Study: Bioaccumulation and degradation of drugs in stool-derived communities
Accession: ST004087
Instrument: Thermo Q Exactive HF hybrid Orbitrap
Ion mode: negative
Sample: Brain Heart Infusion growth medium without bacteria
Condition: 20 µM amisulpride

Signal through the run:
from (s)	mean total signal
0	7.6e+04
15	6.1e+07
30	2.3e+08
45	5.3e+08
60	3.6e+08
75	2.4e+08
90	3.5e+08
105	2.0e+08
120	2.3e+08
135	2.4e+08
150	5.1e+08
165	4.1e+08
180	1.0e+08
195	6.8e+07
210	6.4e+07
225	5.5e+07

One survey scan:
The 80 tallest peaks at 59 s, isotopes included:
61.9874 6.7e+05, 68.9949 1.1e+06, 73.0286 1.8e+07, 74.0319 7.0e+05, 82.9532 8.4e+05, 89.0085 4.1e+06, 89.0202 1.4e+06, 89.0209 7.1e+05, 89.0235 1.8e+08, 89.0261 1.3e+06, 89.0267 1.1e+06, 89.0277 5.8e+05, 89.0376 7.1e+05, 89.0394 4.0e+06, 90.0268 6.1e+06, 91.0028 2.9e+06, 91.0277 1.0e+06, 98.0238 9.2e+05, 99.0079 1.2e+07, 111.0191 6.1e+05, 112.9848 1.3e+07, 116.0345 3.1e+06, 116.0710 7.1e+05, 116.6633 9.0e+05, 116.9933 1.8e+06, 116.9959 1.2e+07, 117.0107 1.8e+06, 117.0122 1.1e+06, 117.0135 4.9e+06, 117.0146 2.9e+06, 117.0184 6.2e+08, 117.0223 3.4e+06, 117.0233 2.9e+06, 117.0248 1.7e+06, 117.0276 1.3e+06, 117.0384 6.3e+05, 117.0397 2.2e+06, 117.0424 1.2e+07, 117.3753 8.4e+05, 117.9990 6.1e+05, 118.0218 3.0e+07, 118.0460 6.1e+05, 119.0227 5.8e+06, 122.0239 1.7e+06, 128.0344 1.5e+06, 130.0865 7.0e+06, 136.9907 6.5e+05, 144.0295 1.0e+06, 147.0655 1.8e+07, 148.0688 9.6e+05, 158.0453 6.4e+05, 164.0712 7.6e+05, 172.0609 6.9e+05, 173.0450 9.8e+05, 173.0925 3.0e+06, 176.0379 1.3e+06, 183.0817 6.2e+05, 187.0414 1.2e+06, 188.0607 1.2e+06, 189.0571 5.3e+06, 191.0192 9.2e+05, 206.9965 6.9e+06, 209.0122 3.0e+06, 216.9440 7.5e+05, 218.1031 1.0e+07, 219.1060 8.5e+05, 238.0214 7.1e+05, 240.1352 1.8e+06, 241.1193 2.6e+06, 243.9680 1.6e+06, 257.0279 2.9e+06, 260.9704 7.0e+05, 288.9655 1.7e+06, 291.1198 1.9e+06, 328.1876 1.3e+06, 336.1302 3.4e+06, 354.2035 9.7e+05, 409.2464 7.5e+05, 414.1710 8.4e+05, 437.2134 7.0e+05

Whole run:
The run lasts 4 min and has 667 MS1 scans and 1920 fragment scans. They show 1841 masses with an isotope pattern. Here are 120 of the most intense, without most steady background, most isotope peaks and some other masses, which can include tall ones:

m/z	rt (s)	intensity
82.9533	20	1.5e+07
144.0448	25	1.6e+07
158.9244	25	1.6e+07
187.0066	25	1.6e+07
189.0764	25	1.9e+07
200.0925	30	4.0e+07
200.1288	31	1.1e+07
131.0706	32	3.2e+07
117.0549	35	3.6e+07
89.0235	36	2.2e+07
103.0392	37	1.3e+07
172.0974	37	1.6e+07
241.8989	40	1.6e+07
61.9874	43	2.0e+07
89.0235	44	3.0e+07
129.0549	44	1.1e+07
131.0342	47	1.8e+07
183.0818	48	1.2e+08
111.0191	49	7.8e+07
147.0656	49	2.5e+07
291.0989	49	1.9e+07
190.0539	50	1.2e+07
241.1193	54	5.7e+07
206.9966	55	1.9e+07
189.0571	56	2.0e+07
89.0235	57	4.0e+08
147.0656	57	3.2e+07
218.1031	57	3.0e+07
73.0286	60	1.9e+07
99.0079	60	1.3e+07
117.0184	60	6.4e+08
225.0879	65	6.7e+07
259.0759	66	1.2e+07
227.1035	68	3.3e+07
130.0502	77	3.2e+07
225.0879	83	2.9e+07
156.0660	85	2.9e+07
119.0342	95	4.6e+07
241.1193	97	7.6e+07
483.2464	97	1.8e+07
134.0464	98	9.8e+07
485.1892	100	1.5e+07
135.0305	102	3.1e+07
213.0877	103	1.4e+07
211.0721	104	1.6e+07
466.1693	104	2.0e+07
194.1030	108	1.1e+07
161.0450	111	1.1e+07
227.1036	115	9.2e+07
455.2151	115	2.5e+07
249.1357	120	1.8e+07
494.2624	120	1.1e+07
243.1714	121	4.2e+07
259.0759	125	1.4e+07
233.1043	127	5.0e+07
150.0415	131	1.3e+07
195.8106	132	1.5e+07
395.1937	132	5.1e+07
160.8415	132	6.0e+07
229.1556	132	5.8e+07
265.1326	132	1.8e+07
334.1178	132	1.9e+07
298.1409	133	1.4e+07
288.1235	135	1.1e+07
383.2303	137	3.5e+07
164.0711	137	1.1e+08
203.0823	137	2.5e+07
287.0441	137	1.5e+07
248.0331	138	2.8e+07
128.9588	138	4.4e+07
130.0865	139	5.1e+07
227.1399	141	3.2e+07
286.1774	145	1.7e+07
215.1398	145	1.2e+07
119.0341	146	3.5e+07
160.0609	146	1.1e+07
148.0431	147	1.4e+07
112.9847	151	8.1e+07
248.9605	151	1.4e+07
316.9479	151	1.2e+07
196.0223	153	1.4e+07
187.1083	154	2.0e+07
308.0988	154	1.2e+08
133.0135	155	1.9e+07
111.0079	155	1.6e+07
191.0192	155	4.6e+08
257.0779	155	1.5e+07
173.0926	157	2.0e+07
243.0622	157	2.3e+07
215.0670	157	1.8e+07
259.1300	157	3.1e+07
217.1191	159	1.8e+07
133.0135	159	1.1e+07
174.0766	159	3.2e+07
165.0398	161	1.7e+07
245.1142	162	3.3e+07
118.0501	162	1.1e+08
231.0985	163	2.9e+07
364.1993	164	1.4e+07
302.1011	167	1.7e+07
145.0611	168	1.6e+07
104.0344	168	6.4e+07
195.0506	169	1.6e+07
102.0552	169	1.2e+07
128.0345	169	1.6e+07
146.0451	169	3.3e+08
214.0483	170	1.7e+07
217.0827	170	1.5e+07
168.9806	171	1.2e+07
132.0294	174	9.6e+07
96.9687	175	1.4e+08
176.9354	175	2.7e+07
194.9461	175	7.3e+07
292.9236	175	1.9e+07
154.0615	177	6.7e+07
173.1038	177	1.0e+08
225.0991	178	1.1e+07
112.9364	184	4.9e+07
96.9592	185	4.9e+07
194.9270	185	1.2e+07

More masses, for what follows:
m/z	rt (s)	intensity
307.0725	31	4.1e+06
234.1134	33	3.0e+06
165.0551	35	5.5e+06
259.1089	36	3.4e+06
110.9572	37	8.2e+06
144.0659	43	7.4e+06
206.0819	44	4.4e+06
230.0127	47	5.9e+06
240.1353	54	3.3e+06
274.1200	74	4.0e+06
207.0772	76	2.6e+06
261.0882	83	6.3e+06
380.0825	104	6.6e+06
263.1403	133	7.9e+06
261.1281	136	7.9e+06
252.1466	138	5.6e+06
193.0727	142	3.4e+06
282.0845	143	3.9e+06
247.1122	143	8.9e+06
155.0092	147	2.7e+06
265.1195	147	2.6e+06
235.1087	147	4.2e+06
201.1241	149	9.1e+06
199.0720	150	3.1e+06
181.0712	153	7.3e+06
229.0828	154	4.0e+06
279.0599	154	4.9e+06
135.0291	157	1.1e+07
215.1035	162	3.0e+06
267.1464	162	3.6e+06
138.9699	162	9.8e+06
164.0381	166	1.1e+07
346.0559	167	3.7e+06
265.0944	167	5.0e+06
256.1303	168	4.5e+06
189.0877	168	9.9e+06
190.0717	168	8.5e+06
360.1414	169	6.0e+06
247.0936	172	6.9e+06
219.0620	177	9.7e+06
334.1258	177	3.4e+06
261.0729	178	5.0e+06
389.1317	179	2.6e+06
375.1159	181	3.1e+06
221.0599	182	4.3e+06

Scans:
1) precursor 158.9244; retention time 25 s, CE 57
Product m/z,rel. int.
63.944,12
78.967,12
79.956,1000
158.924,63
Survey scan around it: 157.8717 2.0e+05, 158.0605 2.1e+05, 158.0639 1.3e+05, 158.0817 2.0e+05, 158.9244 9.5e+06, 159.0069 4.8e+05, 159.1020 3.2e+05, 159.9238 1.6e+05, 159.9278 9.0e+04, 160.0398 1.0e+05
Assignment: Likely (sulfodisulfanyl)methane, CSSS(=O)(=O)O (CH4O3S3, [M-H]-).
Structure candidates for CH4O3S3 [M-H]-, most likely first:
- (sulfodisulfanyl)methane, CSSS(=O)(=O)O (0.74)
- other (0.26)

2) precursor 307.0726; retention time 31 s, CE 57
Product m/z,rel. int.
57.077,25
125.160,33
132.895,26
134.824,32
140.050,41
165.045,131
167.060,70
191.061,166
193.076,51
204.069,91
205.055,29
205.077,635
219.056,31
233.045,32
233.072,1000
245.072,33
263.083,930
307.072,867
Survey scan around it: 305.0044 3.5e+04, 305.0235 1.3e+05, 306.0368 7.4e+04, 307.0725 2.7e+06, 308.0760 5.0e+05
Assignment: Likely Flazin, O=C(O)c1cc2c([nH]c3ccccc32)c(-c2ccc(CO)o2)n1 (C17H12N2O4, [M-H]-). Likely class: Harmala alkaloids.
Peaks:
- 140.050 C10H6N-
- 167.060 C11H7N2-
- 191.061 C13H7N2-
- 193.076 C13H9N2-
- 205.077 C14H9N2-
- 233.072 C15H9N2O-
- 263.083 C16H11N2O2-
- 307.072 C17H11N2O4- precursor
Structure candidates for C17H12N2O4 [M-H]-, most likely first:
- Flazin, O=C(O)c1cc2c([nH]c3ccccc32)c(-c2ccc(CO)o2)n1 (0.75)
- other (0.25)

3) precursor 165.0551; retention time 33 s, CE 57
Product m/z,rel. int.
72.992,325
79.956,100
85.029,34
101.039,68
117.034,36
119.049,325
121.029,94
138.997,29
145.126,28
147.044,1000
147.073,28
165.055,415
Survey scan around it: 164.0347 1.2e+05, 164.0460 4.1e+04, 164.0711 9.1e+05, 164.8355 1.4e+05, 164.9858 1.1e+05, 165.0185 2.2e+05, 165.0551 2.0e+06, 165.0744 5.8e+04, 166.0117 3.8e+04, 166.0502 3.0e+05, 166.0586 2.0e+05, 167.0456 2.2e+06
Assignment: Neutral formula C9H10O3 ([M-H]-); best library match 3-phenyllactic acid, SMILES O=C(O)C(O)Cc1ccccc1. Compound class: Phenylpropanoids and polyketides / Phenylpropanoic acids.
Peaks:
- 72.992 C2HO3-
- 101.039 C8H5-
- 117.034 C8H5O-
- 119.049 C8H7O-
- 147.044 C9H7O2-
- 165.055 C9H9O3- precursor

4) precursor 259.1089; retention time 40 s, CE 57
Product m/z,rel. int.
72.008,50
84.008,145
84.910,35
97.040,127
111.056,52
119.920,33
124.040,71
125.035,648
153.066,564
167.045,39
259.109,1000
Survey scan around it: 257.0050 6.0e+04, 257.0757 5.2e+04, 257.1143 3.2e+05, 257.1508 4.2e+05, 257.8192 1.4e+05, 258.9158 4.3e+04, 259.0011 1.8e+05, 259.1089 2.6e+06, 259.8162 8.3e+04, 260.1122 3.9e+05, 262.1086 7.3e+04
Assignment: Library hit: cyclo(tyrosyl-prolyl); C14H16N2O3; [M-H]-; C1CCC2C(O)=NC(Cc3ccc(O)cc3)C(=O)N12. Class: Carboxylic acids and derivatives.
Peaks:
- 84.008 C3H2NO2-
- 97.040 C4H5N2O-
- 124.040 C6H6NO2-
- 125.035 C5H5N2O2-
- 153.066 C7H9N2O2- (piece *C1N=C(O)C2CCCN2C1=O)
- 259.109 C14H15N2O3- precursor

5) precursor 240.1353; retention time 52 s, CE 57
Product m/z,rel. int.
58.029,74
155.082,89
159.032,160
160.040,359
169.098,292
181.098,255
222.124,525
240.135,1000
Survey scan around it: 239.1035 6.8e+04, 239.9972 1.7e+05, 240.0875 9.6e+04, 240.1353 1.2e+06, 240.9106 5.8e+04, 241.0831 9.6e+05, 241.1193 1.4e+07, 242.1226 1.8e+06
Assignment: Tentatively CC(C)CC1NC(=O)C(CCC(N)=O)NC1=O or a related isomer (C11H19N3O3, [M-H]-). Likely class: Carboxylic acids and derivatives.
Peaks:
- 58.029 C2H4NO-
- 155.082 C7H11N2O2-
- 169.098 C8H13N2O2-
- 181.098 C9H13N2O2-
- 222.124 C11H16N3O2-
- 240.135 C11H18N3O3- precursor

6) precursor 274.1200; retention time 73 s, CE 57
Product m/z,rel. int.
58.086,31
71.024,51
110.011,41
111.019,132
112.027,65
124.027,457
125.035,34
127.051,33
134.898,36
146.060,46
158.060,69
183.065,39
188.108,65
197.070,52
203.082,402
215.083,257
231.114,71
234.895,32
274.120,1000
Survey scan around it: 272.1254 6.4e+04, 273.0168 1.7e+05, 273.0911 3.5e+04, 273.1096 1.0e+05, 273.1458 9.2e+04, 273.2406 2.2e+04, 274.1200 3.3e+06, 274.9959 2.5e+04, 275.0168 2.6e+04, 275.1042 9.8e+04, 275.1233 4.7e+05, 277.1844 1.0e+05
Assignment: [M-H]- of C14H17N3O3; probably Cyclo(S-Phe-S-Gln), NC(=O)CCC1NC(=O)C(Cc2ccccc2)NC1=O or a near isomer. Likely class: Carboxylic acids and derivatives.
Peaks:
- 71.024 C2H3N2O-
- 111.019 C4H3N2O2-
- 125.035 C5H5N2O2-
- 127.051 C5H7N2O2-
- 146.060 C9H8NO-
- 158.060 C10H8NO-
- 188.108 C12H14NO-
- 197.070 C12H9N2O-
- 203.082 C11H11N2O2-
- 215.083 C12H11N2O2-
- 231.114 C13H15N2O2-
- 274.120 C14H16N3O3- precursor

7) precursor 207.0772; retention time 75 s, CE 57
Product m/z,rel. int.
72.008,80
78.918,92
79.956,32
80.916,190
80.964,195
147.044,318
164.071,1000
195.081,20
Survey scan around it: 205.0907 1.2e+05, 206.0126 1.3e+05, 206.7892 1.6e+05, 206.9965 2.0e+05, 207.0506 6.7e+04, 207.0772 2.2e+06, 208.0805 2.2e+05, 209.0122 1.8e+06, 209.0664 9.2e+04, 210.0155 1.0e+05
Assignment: Likely N-carbamoylphenylalanine, NC(=O)NC(Cc1ccccc1)C(=O)O (C10H12N2O3, [M-H]-). Likely class: Carboxylic acids and derivatives.
Peaks:
- 72.008 C2H2NO2-
- 147.044 C9H7O2- (piece *C(Cc1ccccc1)C(=O)O)
- 164.071 C9H10NO2-
Structure candidates for C10H12N2O3 [M-H]-, most likely first:
- N-carbamoylphenylalanine, NC(=O)NC(Cc1ccccc1)C(=O)O (0.77)
- other (0.23)

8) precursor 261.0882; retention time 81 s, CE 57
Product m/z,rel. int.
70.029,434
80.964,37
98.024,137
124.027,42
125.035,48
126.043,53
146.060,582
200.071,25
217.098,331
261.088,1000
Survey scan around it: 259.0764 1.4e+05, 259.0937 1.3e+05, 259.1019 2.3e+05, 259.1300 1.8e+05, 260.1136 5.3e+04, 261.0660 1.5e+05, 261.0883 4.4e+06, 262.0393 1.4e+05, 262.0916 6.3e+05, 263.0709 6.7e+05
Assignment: Tentatively O=C(O)CC1NC(=O)C(Cc2ccccc2)NC1=O or a related isomer (C13H14N2O4, [M-H]-). Likely class: Carboxylic acids and derivatives.
Peaks:
- 70.029 C3H4NO-
- 98.024 C4H4NO2-
- 125.035 C5H5N2O2-
- 146.060 C9H8NO-
- 200.071 C12H10NO2-
- 217.098 C12H13N2O2-
- 261.088 C13H13N2O4- precursor

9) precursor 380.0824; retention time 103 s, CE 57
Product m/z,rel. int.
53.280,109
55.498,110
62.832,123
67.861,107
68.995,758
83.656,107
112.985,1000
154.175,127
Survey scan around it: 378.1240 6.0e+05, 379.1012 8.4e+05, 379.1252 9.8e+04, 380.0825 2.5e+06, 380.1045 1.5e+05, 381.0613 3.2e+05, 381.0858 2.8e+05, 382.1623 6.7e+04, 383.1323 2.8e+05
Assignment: Likely Adenosine, Nc1ncnc2c1ncn2C1OC(CO)C(O)C1O (C10H13N5O4, [M+CF3COO]-). Another ion of the same compound would help confirm this.
Peaks:
- 68.995 CF3-
- 112.985 C2F3O2-

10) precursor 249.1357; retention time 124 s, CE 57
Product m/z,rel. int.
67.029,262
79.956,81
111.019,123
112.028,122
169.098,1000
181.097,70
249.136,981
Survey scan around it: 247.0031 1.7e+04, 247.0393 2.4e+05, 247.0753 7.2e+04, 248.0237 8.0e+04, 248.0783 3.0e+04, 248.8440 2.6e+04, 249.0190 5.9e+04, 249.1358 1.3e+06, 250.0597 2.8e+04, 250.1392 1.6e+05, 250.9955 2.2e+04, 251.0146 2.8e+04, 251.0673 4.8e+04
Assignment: Tentatively Cyclo(histidyl-leucyl), CC(C)CC1NC(=O)C(Cc2cnc[nH]2)NC1=O or a related isomer (C12H18N4O2, [M-H]-). Likely class: Carboxylic acids and derivatives.
Peaks:
- 67.029 C3H3N2-
- 111.019 C4H3N2O2-
- 169.098 C8H13N2O2-
- 181.097 C9H13N2O2-
- 249.136 C12H17N4O2- precursor

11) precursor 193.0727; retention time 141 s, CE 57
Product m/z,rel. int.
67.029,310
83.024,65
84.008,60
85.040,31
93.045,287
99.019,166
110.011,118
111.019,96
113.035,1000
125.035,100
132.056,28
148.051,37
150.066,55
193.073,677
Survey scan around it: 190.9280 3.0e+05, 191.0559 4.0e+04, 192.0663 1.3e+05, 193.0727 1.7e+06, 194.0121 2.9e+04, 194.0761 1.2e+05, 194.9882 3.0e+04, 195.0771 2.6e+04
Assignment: Tentatively Cyclo(-Gly-His), O=C1CNC(=O)C(Cc2cnc[nH]2)N1 or a related isomer (C8H10N4O2, [M-H]-). Likely class: Carboxylic acids and derivatives.
Peaks:
- 67.029 C3H3N2-
- 83.024 C3H3N2O-
- 84.008 C3H2NO2-
- 93.045 C5H5N2-
- 99.019 C3H3N2O2-
- 111.019 C4H3N2O2-
- 113.035 C4H5N2O2-
- 125.035 C5H5N2O2-
- 150.066 C7H8N3O-
- 193.073 C8H9N4O2- precursor

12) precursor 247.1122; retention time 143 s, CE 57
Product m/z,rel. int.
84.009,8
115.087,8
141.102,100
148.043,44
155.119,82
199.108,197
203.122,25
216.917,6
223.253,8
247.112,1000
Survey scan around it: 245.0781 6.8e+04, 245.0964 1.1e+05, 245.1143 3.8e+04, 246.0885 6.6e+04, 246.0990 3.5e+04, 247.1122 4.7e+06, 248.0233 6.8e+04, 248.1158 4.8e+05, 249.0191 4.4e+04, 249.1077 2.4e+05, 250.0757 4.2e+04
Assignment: [M-H]- of C10H20N2O3S; probably CSCCC(NC(=O)C(N)C(C)C)C(=O)O or a near isomer. Likely class: Carboxylic acids and derivatives.
Peaks:
- 84.009 C3H2NO2-
- 115.087 C5H11N2O-
- 141.102 C7H13N2O-
- 148.043 C5H10NO2S-
- 155.119 C8H15N2O-
- 199.108 C9H15N2O3-
- 203.122 C9H19N2OS-
- 247.112 C10H19N2O3S- precursor

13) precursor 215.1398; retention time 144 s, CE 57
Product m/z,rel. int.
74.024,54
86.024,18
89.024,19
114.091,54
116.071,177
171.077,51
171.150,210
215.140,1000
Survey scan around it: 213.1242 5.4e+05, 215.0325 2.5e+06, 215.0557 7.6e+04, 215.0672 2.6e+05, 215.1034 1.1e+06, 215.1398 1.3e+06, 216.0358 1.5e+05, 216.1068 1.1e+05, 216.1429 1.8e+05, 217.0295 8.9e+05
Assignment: Tentatively Valylvaline, CC(C)C(N)C(=O)NC(C(=O)O)C(C)C or a related isomer (C10H20N2O3, [M-H]-). Likely class: Carboxylic acids and derivatives. The spectrum may be mixed.
Peaks:
- 74.024 C2H4NO2-
- 86.024 C3H4NO2-
- 89.024 C3H5O3-
- 114.091 C6H12NO-
- 116.071 C5H10NO2-
- 171.077 C7H11N2O3-
- 171.150 C9H19N2O-
- 215.140 C10H19N2O3- precursor

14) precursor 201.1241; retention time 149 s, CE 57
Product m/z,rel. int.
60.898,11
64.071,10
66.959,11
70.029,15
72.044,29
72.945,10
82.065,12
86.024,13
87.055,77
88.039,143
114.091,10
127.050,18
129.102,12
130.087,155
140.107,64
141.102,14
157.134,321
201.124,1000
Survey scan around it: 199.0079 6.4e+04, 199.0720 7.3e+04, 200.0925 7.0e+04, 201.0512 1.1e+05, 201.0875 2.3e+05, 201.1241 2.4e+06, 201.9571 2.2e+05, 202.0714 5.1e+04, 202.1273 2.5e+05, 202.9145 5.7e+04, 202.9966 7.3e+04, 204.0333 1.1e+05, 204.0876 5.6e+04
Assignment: Level 3: C9H18N2O3 | [M-H]- | Ala-Leu or isomer | CC(C)CC(NC(=O)C(C)N)C(=O)O Could also be Ala-Ile (CCC(C)C(NC(=O)C(C)N)C(=O)O). Compound class: Organic acids and derivatives > Carboxylic acids and derivatives.
Peaks:
- 70.029 C3H4NO-
- 82.065 C5H8N-
- 87.055 C3H7N2O-
- 130.087 C6H12NO2-
- 140.107 C8H14NO-
- 141.102 C7H13N2O-
- 157.134 C8H17N2O-
- 201.124 C9H17N2O3- precursor

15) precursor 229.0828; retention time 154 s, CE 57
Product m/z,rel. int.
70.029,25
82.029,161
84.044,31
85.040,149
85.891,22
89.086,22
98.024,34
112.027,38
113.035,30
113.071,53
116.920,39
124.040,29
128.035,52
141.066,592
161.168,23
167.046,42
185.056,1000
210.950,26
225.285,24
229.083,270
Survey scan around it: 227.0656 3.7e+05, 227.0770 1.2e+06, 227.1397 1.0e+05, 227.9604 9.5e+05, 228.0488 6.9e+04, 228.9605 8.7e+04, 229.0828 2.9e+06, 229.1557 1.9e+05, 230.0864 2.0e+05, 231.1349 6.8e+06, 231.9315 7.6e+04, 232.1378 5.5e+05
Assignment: [M-H]- of C9H14N2O5; probably CC(O)C(NC(=O)C1CCC(=O)N1)C(=O)O or a near isomer. Likely class: Carboxylic acids and derivatives.
Peaks:
- 82.029 C4H4NO-
- 85.040 C3H5N2O-
- 113.071 C5H9N2O-
- 128.035 C5H6NO3-
- 141.066 C6H9N2O2-
- 167.046 C7H7N2O3-
- 185.056 C7H9N2O4-
- 229.083 C9H13N2O5- precursor

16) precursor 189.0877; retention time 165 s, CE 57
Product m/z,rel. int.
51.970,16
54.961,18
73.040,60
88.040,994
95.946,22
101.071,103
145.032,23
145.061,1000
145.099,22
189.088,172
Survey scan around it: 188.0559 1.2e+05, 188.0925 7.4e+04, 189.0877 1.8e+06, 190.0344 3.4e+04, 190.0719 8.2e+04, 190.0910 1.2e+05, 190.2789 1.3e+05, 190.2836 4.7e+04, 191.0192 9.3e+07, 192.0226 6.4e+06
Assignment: Tentatively H-thr-ala-oh, CC(NC(=O)C(N)C(C)O)C(=O)O or a related isomer (C7H14N2O4, [M-H]-). Likely class: Carboxylic acids and derivatives.
Peaks:
- 73.040 C2H5N2O-
- 88.040 C3H6NO2-
- 101.071 C4H9N2O-
- 145.061 C5H9N2O3-
- 189.088 C7H13N2O4- precursor

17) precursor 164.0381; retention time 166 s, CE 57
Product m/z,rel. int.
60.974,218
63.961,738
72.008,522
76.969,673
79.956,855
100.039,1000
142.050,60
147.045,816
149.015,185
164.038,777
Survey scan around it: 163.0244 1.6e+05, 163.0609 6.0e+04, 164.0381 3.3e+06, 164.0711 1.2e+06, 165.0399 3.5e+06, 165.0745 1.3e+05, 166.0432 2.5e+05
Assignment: Level 2: Methionine sulfoxide | C5H11NO3S | [M-H]- | CS(=O)CCC(N)C(=O)O. (Carboxylic acids and derivatives).
Peaks:
- 60.974 CHOS-
- 72.008 C2H2NO2-
- 76.969 CHO2S-
- 100.039 C4H6NO2- (piece *CCC(N)C(=O)O)
- 164.038 C5H10NO3S- precursor

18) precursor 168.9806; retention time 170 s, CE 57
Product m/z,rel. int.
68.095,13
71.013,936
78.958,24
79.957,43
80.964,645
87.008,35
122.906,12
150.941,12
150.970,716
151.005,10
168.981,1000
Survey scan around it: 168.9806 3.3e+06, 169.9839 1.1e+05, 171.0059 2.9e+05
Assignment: Likely 3-sulfolactic acid, O=C(O)C(O)CS(=O)(=O)O (C3H6O6S, [M-H]-).
Peaks:
- 71.013 C3H3O2-
- 80.964 HO3S-
- 150.970 C3H3O5S-
- 168.981 C3H5O6S- precursor
Structure candidates for C3H6O6S [M-H]-, most likely first:
- 3-sulfolactic acid, O=C(O)C(O)CS(=O)(=O)O (0.77)
- other (0.23)

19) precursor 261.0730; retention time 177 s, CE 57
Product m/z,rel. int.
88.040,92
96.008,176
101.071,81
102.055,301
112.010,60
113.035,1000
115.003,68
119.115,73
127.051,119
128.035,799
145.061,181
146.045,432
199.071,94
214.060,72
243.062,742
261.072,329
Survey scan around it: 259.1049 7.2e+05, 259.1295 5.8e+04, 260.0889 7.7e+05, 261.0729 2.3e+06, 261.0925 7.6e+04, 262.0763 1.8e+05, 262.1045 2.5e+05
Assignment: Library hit: Asp-Glu; C9H14N2O7; [M-H]-; NC(CC(=O)O)C(=O)NC(CCC(=O)O)C(=O)O. (Organic acids and derivatives > Carboxylic acids and derivatives).
Peaks:
- 96.008 C4H2NO2-
- 102.055 C4H8NO2-
- 113.035 C4H5N2O2-
- 128.035 C5H6NO3-
- 146.045 C5H8NO4- (piece *NC(CCC(=O)O)C(=O)O)
- 199.071 C8H11N2O4-
- 243.062 C9H11N2O6-
- 261.072 C9H13N2O7- precursor

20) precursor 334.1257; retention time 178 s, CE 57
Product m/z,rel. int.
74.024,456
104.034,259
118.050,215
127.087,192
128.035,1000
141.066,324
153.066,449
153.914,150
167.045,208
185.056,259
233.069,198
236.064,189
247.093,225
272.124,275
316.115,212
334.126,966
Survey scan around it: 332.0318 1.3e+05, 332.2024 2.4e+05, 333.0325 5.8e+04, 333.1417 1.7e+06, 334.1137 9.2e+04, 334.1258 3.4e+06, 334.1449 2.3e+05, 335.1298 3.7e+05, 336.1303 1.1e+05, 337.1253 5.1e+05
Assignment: Tentatively Thr-Glu-Ser, CC(O)C(N)C(=O)NC(CCC(=O)O)C(=O)NC(CO)C(=O)O or a related isomer (C12H21N3O8, [M-H]-). Likely class: Polypeptides.
Peaks:
- 74.024 C2H4NO2-
- 104.034 C3H6NO3-
- 118.050 C4H8NO3-
- 127.087 C6H11N2O-
- 128.035 C5H6NO3-
- 141.066 C6H9N2O2-
- 153.066 C7H9N2O2-
- 167.045 C7H7N2O3-
- 185.056 C7H9N2O4-
- 236.064 C10H10N3O4-
- 247.093 C9H15N2O6-
- 272.124 C11H18N3O5-
- 316.115 C12H18N3O7-
- 334.126 C12H20N3O8- precursor

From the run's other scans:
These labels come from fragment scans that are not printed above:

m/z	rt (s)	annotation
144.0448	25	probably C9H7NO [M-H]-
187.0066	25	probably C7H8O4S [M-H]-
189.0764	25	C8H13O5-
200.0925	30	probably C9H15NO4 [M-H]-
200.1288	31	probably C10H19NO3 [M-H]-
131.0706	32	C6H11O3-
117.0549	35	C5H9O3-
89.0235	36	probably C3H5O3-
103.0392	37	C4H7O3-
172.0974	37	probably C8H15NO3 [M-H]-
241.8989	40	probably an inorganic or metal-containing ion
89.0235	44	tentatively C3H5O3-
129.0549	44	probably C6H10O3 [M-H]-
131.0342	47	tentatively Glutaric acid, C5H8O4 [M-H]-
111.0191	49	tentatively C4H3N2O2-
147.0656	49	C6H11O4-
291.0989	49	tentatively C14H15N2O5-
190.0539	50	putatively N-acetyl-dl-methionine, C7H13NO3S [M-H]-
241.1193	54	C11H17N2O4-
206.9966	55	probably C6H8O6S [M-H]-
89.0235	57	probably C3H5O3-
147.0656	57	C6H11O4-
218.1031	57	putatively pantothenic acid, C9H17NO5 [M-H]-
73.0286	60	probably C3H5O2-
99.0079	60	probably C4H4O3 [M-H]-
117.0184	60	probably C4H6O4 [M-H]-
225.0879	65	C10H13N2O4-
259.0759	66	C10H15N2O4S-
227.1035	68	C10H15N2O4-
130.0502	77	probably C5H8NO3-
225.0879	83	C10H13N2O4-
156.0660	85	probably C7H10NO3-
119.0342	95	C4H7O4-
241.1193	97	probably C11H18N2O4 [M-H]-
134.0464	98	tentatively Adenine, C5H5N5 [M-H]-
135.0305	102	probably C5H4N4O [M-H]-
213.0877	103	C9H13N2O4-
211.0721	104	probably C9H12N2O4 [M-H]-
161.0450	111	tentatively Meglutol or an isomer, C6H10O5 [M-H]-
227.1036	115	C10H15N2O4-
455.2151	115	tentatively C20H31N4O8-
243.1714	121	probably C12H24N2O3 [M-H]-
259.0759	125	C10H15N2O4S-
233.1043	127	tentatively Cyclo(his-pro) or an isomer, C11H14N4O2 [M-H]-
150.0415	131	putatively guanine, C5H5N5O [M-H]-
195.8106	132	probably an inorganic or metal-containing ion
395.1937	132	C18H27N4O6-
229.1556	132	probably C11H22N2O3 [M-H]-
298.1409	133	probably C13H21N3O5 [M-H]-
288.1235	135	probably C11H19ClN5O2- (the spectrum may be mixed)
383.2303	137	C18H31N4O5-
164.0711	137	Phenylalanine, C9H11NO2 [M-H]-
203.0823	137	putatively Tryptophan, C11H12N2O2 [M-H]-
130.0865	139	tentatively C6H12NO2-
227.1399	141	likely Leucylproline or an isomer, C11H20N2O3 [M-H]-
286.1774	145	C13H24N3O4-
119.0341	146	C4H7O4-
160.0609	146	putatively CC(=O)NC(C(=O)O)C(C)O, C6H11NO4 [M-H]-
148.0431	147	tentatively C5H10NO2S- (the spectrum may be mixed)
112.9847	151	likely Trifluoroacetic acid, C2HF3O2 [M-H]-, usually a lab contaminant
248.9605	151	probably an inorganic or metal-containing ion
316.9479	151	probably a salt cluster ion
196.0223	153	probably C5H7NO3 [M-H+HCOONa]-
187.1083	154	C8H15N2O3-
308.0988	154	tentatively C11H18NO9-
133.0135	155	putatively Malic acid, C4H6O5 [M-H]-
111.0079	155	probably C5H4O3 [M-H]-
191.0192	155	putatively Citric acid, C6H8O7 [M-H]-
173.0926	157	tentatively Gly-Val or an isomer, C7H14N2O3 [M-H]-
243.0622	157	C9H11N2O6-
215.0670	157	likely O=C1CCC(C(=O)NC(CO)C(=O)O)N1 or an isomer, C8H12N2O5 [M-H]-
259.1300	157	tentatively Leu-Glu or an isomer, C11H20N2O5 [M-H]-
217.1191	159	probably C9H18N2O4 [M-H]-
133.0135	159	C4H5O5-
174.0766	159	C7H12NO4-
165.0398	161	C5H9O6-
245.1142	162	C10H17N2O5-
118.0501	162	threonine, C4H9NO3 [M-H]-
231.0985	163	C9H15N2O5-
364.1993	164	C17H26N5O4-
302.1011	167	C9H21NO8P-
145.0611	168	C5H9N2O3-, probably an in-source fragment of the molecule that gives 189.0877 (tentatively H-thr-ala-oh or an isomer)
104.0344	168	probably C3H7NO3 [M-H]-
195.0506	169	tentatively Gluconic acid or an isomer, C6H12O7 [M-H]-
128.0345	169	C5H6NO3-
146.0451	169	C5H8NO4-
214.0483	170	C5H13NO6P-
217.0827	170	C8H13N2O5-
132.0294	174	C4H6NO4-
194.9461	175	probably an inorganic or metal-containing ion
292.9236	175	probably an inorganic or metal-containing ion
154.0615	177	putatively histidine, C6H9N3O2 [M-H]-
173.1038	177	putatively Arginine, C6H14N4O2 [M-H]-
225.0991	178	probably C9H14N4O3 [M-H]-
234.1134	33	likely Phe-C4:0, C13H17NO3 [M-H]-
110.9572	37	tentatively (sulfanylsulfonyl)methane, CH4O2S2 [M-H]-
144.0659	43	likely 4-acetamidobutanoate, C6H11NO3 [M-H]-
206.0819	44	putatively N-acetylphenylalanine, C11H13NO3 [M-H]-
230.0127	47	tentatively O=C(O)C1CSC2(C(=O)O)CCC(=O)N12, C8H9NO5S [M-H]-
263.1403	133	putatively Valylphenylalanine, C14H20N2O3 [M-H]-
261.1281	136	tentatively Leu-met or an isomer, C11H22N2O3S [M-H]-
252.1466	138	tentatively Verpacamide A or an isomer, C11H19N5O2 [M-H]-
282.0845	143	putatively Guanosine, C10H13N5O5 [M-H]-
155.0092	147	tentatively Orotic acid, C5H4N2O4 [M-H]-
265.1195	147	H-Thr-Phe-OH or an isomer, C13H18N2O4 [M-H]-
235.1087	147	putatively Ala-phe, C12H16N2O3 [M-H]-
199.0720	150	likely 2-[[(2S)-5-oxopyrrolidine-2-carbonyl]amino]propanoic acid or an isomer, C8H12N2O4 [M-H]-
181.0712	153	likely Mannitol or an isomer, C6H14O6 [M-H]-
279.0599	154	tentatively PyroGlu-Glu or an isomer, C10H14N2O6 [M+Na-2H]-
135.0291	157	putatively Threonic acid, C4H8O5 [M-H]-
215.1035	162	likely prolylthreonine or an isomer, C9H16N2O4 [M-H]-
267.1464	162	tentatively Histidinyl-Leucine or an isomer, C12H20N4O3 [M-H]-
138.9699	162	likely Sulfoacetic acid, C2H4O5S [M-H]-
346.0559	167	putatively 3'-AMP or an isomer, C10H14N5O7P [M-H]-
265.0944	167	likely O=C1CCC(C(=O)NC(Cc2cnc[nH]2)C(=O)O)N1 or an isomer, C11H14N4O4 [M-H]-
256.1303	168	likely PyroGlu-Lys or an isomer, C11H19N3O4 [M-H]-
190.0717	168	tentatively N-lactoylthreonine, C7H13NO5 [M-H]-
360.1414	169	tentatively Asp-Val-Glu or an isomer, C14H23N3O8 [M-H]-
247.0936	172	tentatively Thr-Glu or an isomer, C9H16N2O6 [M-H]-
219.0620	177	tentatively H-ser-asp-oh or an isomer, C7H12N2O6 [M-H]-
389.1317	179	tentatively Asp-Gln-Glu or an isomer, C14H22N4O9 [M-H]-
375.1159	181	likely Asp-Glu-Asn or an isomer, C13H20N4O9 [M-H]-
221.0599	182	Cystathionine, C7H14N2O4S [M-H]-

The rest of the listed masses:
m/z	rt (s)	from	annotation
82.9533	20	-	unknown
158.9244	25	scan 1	likely (sulfodisulfanyl)methane, CH4O3S3 [M-H]-
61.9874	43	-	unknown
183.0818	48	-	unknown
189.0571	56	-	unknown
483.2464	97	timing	probably [2M-H]- of the molecule that gives 241.1193 (C11H18N2O4)
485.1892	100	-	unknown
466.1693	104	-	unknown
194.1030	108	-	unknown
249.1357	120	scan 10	tentatively Cyclo(histidyl-leucyl) or an isomer, C12H18N4O2 [M-H]-
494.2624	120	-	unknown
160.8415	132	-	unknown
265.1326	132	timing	probably [M+Cl]- of the molecule that gives 229.1556 (C11H22N2O3)
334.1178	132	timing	probably [M+Cl]- of the molecule that gives 298.1409 (C13H21N3O5)
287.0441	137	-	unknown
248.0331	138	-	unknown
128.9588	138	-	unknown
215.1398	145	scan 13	tentatively Valylvaline or an isomer, C10H20N2O3 [M-H]- (the spectrum may be mixed)
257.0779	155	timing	probably [M-H]- of the molecule that gives 279.0599 (tentatively PyroGlu-Glu or an isomer)
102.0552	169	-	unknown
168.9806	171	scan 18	likely 3-sulfolactic acid, C3H6O6S [M-H]-
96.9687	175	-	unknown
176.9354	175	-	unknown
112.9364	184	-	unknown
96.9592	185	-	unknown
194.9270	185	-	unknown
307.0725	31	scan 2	likely Flazin, C17H12N2O4 [M-H]-
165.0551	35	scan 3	putatively 3-phenyllactic acid, C9H10O3 [M-H]-
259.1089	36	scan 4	putatively cyclo(tyrosyl-prolyl), C14H16N2O3 [M-H]-
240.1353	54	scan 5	tentatively CC(C)CC1NC(=O)C(CCC(N)=O)NC1=O or an isomer, C11H19N3O3 [M-H]-
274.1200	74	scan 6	likely Cyclo(S-Phe-S-Gln) or an isomer, C14H17N3O3 [M-H]-
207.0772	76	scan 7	likely N-carbamoylphenylalanine, C10H12N2O3 [M-H]-
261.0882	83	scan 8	tentatively O=C(O)CC1NC(=O)C(Cc2ccccc2)NC1=O or an isomer, C13H14N2O4 [M-H]-
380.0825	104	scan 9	likely Adenosine, C10H13N5O4 [M+CF3COO]-
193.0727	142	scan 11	tentatively Cyclo(-Gly-His) or an isomer, C8H10N4O2 [M-H]-
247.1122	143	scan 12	likely CSCCC(NC(=O)C(N)C(C)C)C(=O)O or an isomer, C10H20N2O3S [M-H]-
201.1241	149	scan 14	tentatively Ala-Leu or an isomer, C9H18N2O3 [M-H]-
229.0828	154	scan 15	likely CC(O)C(NC(=O)C1CCC(=O)N1)C(=O)O or an isomer, C9H14N2O5 [M-H]-
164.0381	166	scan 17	putatively Methionine sulfoxide, C5H11NO3S [M-H]-
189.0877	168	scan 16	tentatively H-thr-ala-oh or an isomer, C7H14N2O4 [M-H]-
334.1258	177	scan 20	tentatively Thr-Glu-Ser or an isomer, C12H21N3O8 [M-H]-
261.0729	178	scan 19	putatively Asp-Glu, C9H14N2O7 [M-H]-

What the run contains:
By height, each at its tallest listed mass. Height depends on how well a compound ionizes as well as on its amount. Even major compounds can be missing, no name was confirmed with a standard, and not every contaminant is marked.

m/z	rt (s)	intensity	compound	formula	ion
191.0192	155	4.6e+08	putatively Citric acid	C6H8O7	[M-H]-
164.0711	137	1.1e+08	Phenylalanine	C9H11NO2	[M-H]-
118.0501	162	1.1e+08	threonine	C4H9NO3	[M-H]-
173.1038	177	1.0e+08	putatively Arginine	C6H14N4O2	[M-H]-
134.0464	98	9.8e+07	tentatively Adenine	C5H5N5	[M-H]-
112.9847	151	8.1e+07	likely Trifluoroacetic acid, usually a lab contaminant	C2HF3O2	[M-H]-
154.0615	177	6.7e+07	putatively histidine	C6H9N3O2	[M-H]-
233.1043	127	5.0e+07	tentatively Cyclo(his-pro) or an isomer	C11H14N4O2	[M-H]-
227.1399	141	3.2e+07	likely Leucylproline or an isomer	C11H20N2O3	[M-H]-
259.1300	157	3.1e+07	tentatively Leu-Glu or an isomer	C11H20N2O5	[M-H]-
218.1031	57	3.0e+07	putatively pantothenic acid	C9H17NO5	[M-H]-
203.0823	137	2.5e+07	putatively Tryptophan	C11H12N2O2	[M-H]-
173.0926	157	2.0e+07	tentatively Gly-Val or an isomer	C7H14N2O3	[M-H]-
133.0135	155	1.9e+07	putatively Malic acid	C4H6O5	[M-H]-
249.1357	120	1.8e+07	tentatively Cyclo(histidyl-leucyl) or an isomer	C12H18N4O2	[M-H]-
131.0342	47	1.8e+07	tentatively Glutaric acid	C5H8O4	[M-H]-
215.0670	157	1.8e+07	likely O=C1CCC(C(=O)NC(CO)C(=O)O)N1 or an isomer	C8H12N2O5	[M-H]-
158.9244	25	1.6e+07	likely (sulfodisulfanyl)methane	CH4O3S3	[M-H]-
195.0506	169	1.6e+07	tentatively Gluconic acid or an isomer	C6H12O7	[M-H]-
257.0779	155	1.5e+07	tentatively PyroGlu-Glu or an isomer	C10H14N2O6	probably [M-H]-
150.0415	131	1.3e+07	putatively guanine	C5H5N5O	[M-H]-
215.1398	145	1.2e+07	tentatively Valylvaline or an isomer (the spectrum may be mixed)	C10H20N2O3	[M-H]-
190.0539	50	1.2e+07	putatively N-acetyl-dl-methionine	C7H13NO3S	[M-H]-
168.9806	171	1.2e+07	likely 3-sulfolactic acid	C3H6O6S	[M-H]-
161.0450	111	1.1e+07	tentatively Meglutol or an isomer	C6H10O5	[M-H]-
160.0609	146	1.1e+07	putatively CC(=O)NC(C(=O)O)C(C)O	C6H11NO4	[M-H]-
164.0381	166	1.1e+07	putatively Methionine sulfoxide	C5H11NO3S	[M-H]-
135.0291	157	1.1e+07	putatively Threonic acid	C4H8O5	[M-H]-
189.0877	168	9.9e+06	tentatively H-thr-ala-oh or an isomer	C7H14N2O4	[M-H]-
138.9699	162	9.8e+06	likely Sulfoacetic acid	C2H4O5S	[M-H]-
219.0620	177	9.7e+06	tentatively H-ser-asp-oh or an isomer	C7H12N2O6	[M-H]-
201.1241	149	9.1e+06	tentatively Ala-Leu or an isomer	C9H18N2O3	[M-H]-
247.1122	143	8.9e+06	likely CSCCC(NC(=O)C(N)C(C)C)C(=O)O or an isomer	C10H20N2O3S	[M-H]-
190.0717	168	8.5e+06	tentatively N-lactoylthreonine	C7H13NO5	[M-H]-
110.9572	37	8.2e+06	tentatively (sulfanylsulfonyl)methane	CH4O2S2	[M-H]-
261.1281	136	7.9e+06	tentatively Leu-met or an isomer	C11H22N2O3S	[M-H]-
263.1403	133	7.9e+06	putatively Valylphenylalanine	C14H20N2O3	[M-H]-
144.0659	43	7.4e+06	likely 4-acetamidobutanoate	C6H11NO3	[M-H]-
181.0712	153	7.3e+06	likely Mannitol or an isomer	C6H14O6	[M-H]-
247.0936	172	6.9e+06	tentatively Thr-Glu or an isomer	C9H16N2O6	[M-H]-
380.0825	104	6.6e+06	likely Adenosine	C10H13N5O4	[M+CF3COO]-
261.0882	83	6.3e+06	tentatively O=C(O)CC1NC(=O)C(Cc2ccccc2)NC1=O or an isomer	C13H14N2O4	[M-H]-
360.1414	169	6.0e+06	tentatively Asp-Val-Glu or an isomer	C14H23N3O8	[M-H]-
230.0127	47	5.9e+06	tentatively O=C(O)C1CSC2(C(=O)O)CCC(=O)N12	C8H9NO5S	[M-H]-
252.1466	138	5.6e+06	tentatively Verpacamide A or an isomer	C11H19N5O2	[M-H]-
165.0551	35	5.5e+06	putatively 3-phenyllactic acid	C9H10O3	[M-H]-
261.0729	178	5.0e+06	putatively Asp-Glu	C9H14N2O7	[M-H]-
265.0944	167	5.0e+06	likely O=C1CCC(C(=O)NC(Cc2cnc[nH]2)C(=O)O)N1 or an isomer	C11H14N4O4	[M-H]-
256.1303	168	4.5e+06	likely PyroGlu-Lys or an isomer	C11H19N3O4	[M-H]-
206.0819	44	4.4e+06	putatively N-acetylphenylalanine	C11H13NO3	[M-H]-
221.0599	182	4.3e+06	Cystathionine	C7H14N2O4S	[M-H]-
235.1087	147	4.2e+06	putatively Ala-phe	C12H16N2O3	[M-H]-
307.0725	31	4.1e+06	likely Flazin	C17H12N2O4	[M-H]-
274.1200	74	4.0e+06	likely Cyclo(S-Phe-S-Gln) or an isomer	C14H17N3O3	[M-H]-
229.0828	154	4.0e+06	likely CC(O)C(NC(=O)C1CCC(=O)N1)C(=O)O or an isomer	C9H14N2O5	[M-H]-
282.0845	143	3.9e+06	putatively Guanosine	C10H13N5O5	[M-H]-
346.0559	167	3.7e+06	putatively 3'-AMP or an isomer	C10H14N5O7P	[M-H]-
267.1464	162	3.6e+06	tentatively Histidinyl-Leucine or an isomer	C12H20N4O3	[M-H]-
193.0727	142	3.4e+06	tentatively Cyclo(-Gly-His) or an isomer	C8H10N4O2	[M-H]-
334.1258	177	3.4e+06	tentatively Thr-Glu-Ser or an isomer	C12H21N3O8	[M-H]-
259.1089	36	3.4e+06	putatively cyclo(tyrosyl-prolyl)	C14H16N2O3	[M-H]-
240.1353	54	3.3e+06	tentatively CC(C)CC1NC(=O)C(CCC(N)=O)NC1=O or an isomer	C11H19N3O3	[M-H]-
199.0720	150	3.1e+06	likely 2-[[(2S)-5-oxopyrrolidine-2-carbonyl]amino]propanoic acid or an isomer	C8H12N2O4	[M-H]-
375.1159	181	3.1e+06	likely Asp-Glu-Asn or an isomer	C13H20N4O9	[M-H]-
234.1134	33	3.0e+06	likely Phe-C4:0	C13H17NO3	[M-H]-
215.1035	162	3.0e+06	likely prolylthreonine or an isomer	C9H16N2O4	[M-H]-
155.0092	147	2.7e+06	tentatively Orotic acid	C5H4N2O4	[M-H]-
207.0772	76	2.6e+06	likely N-carbamoylphenylalanine	C10H12N2O3	[M-H]-
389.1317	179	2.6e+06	tentatively Asp-Gln-Glu or an isomer	C14H22N4O9	[M-H]-
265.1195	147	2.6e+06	H-Thr-Phe-OH or an isomer	C13H18N2O4	[M-H]-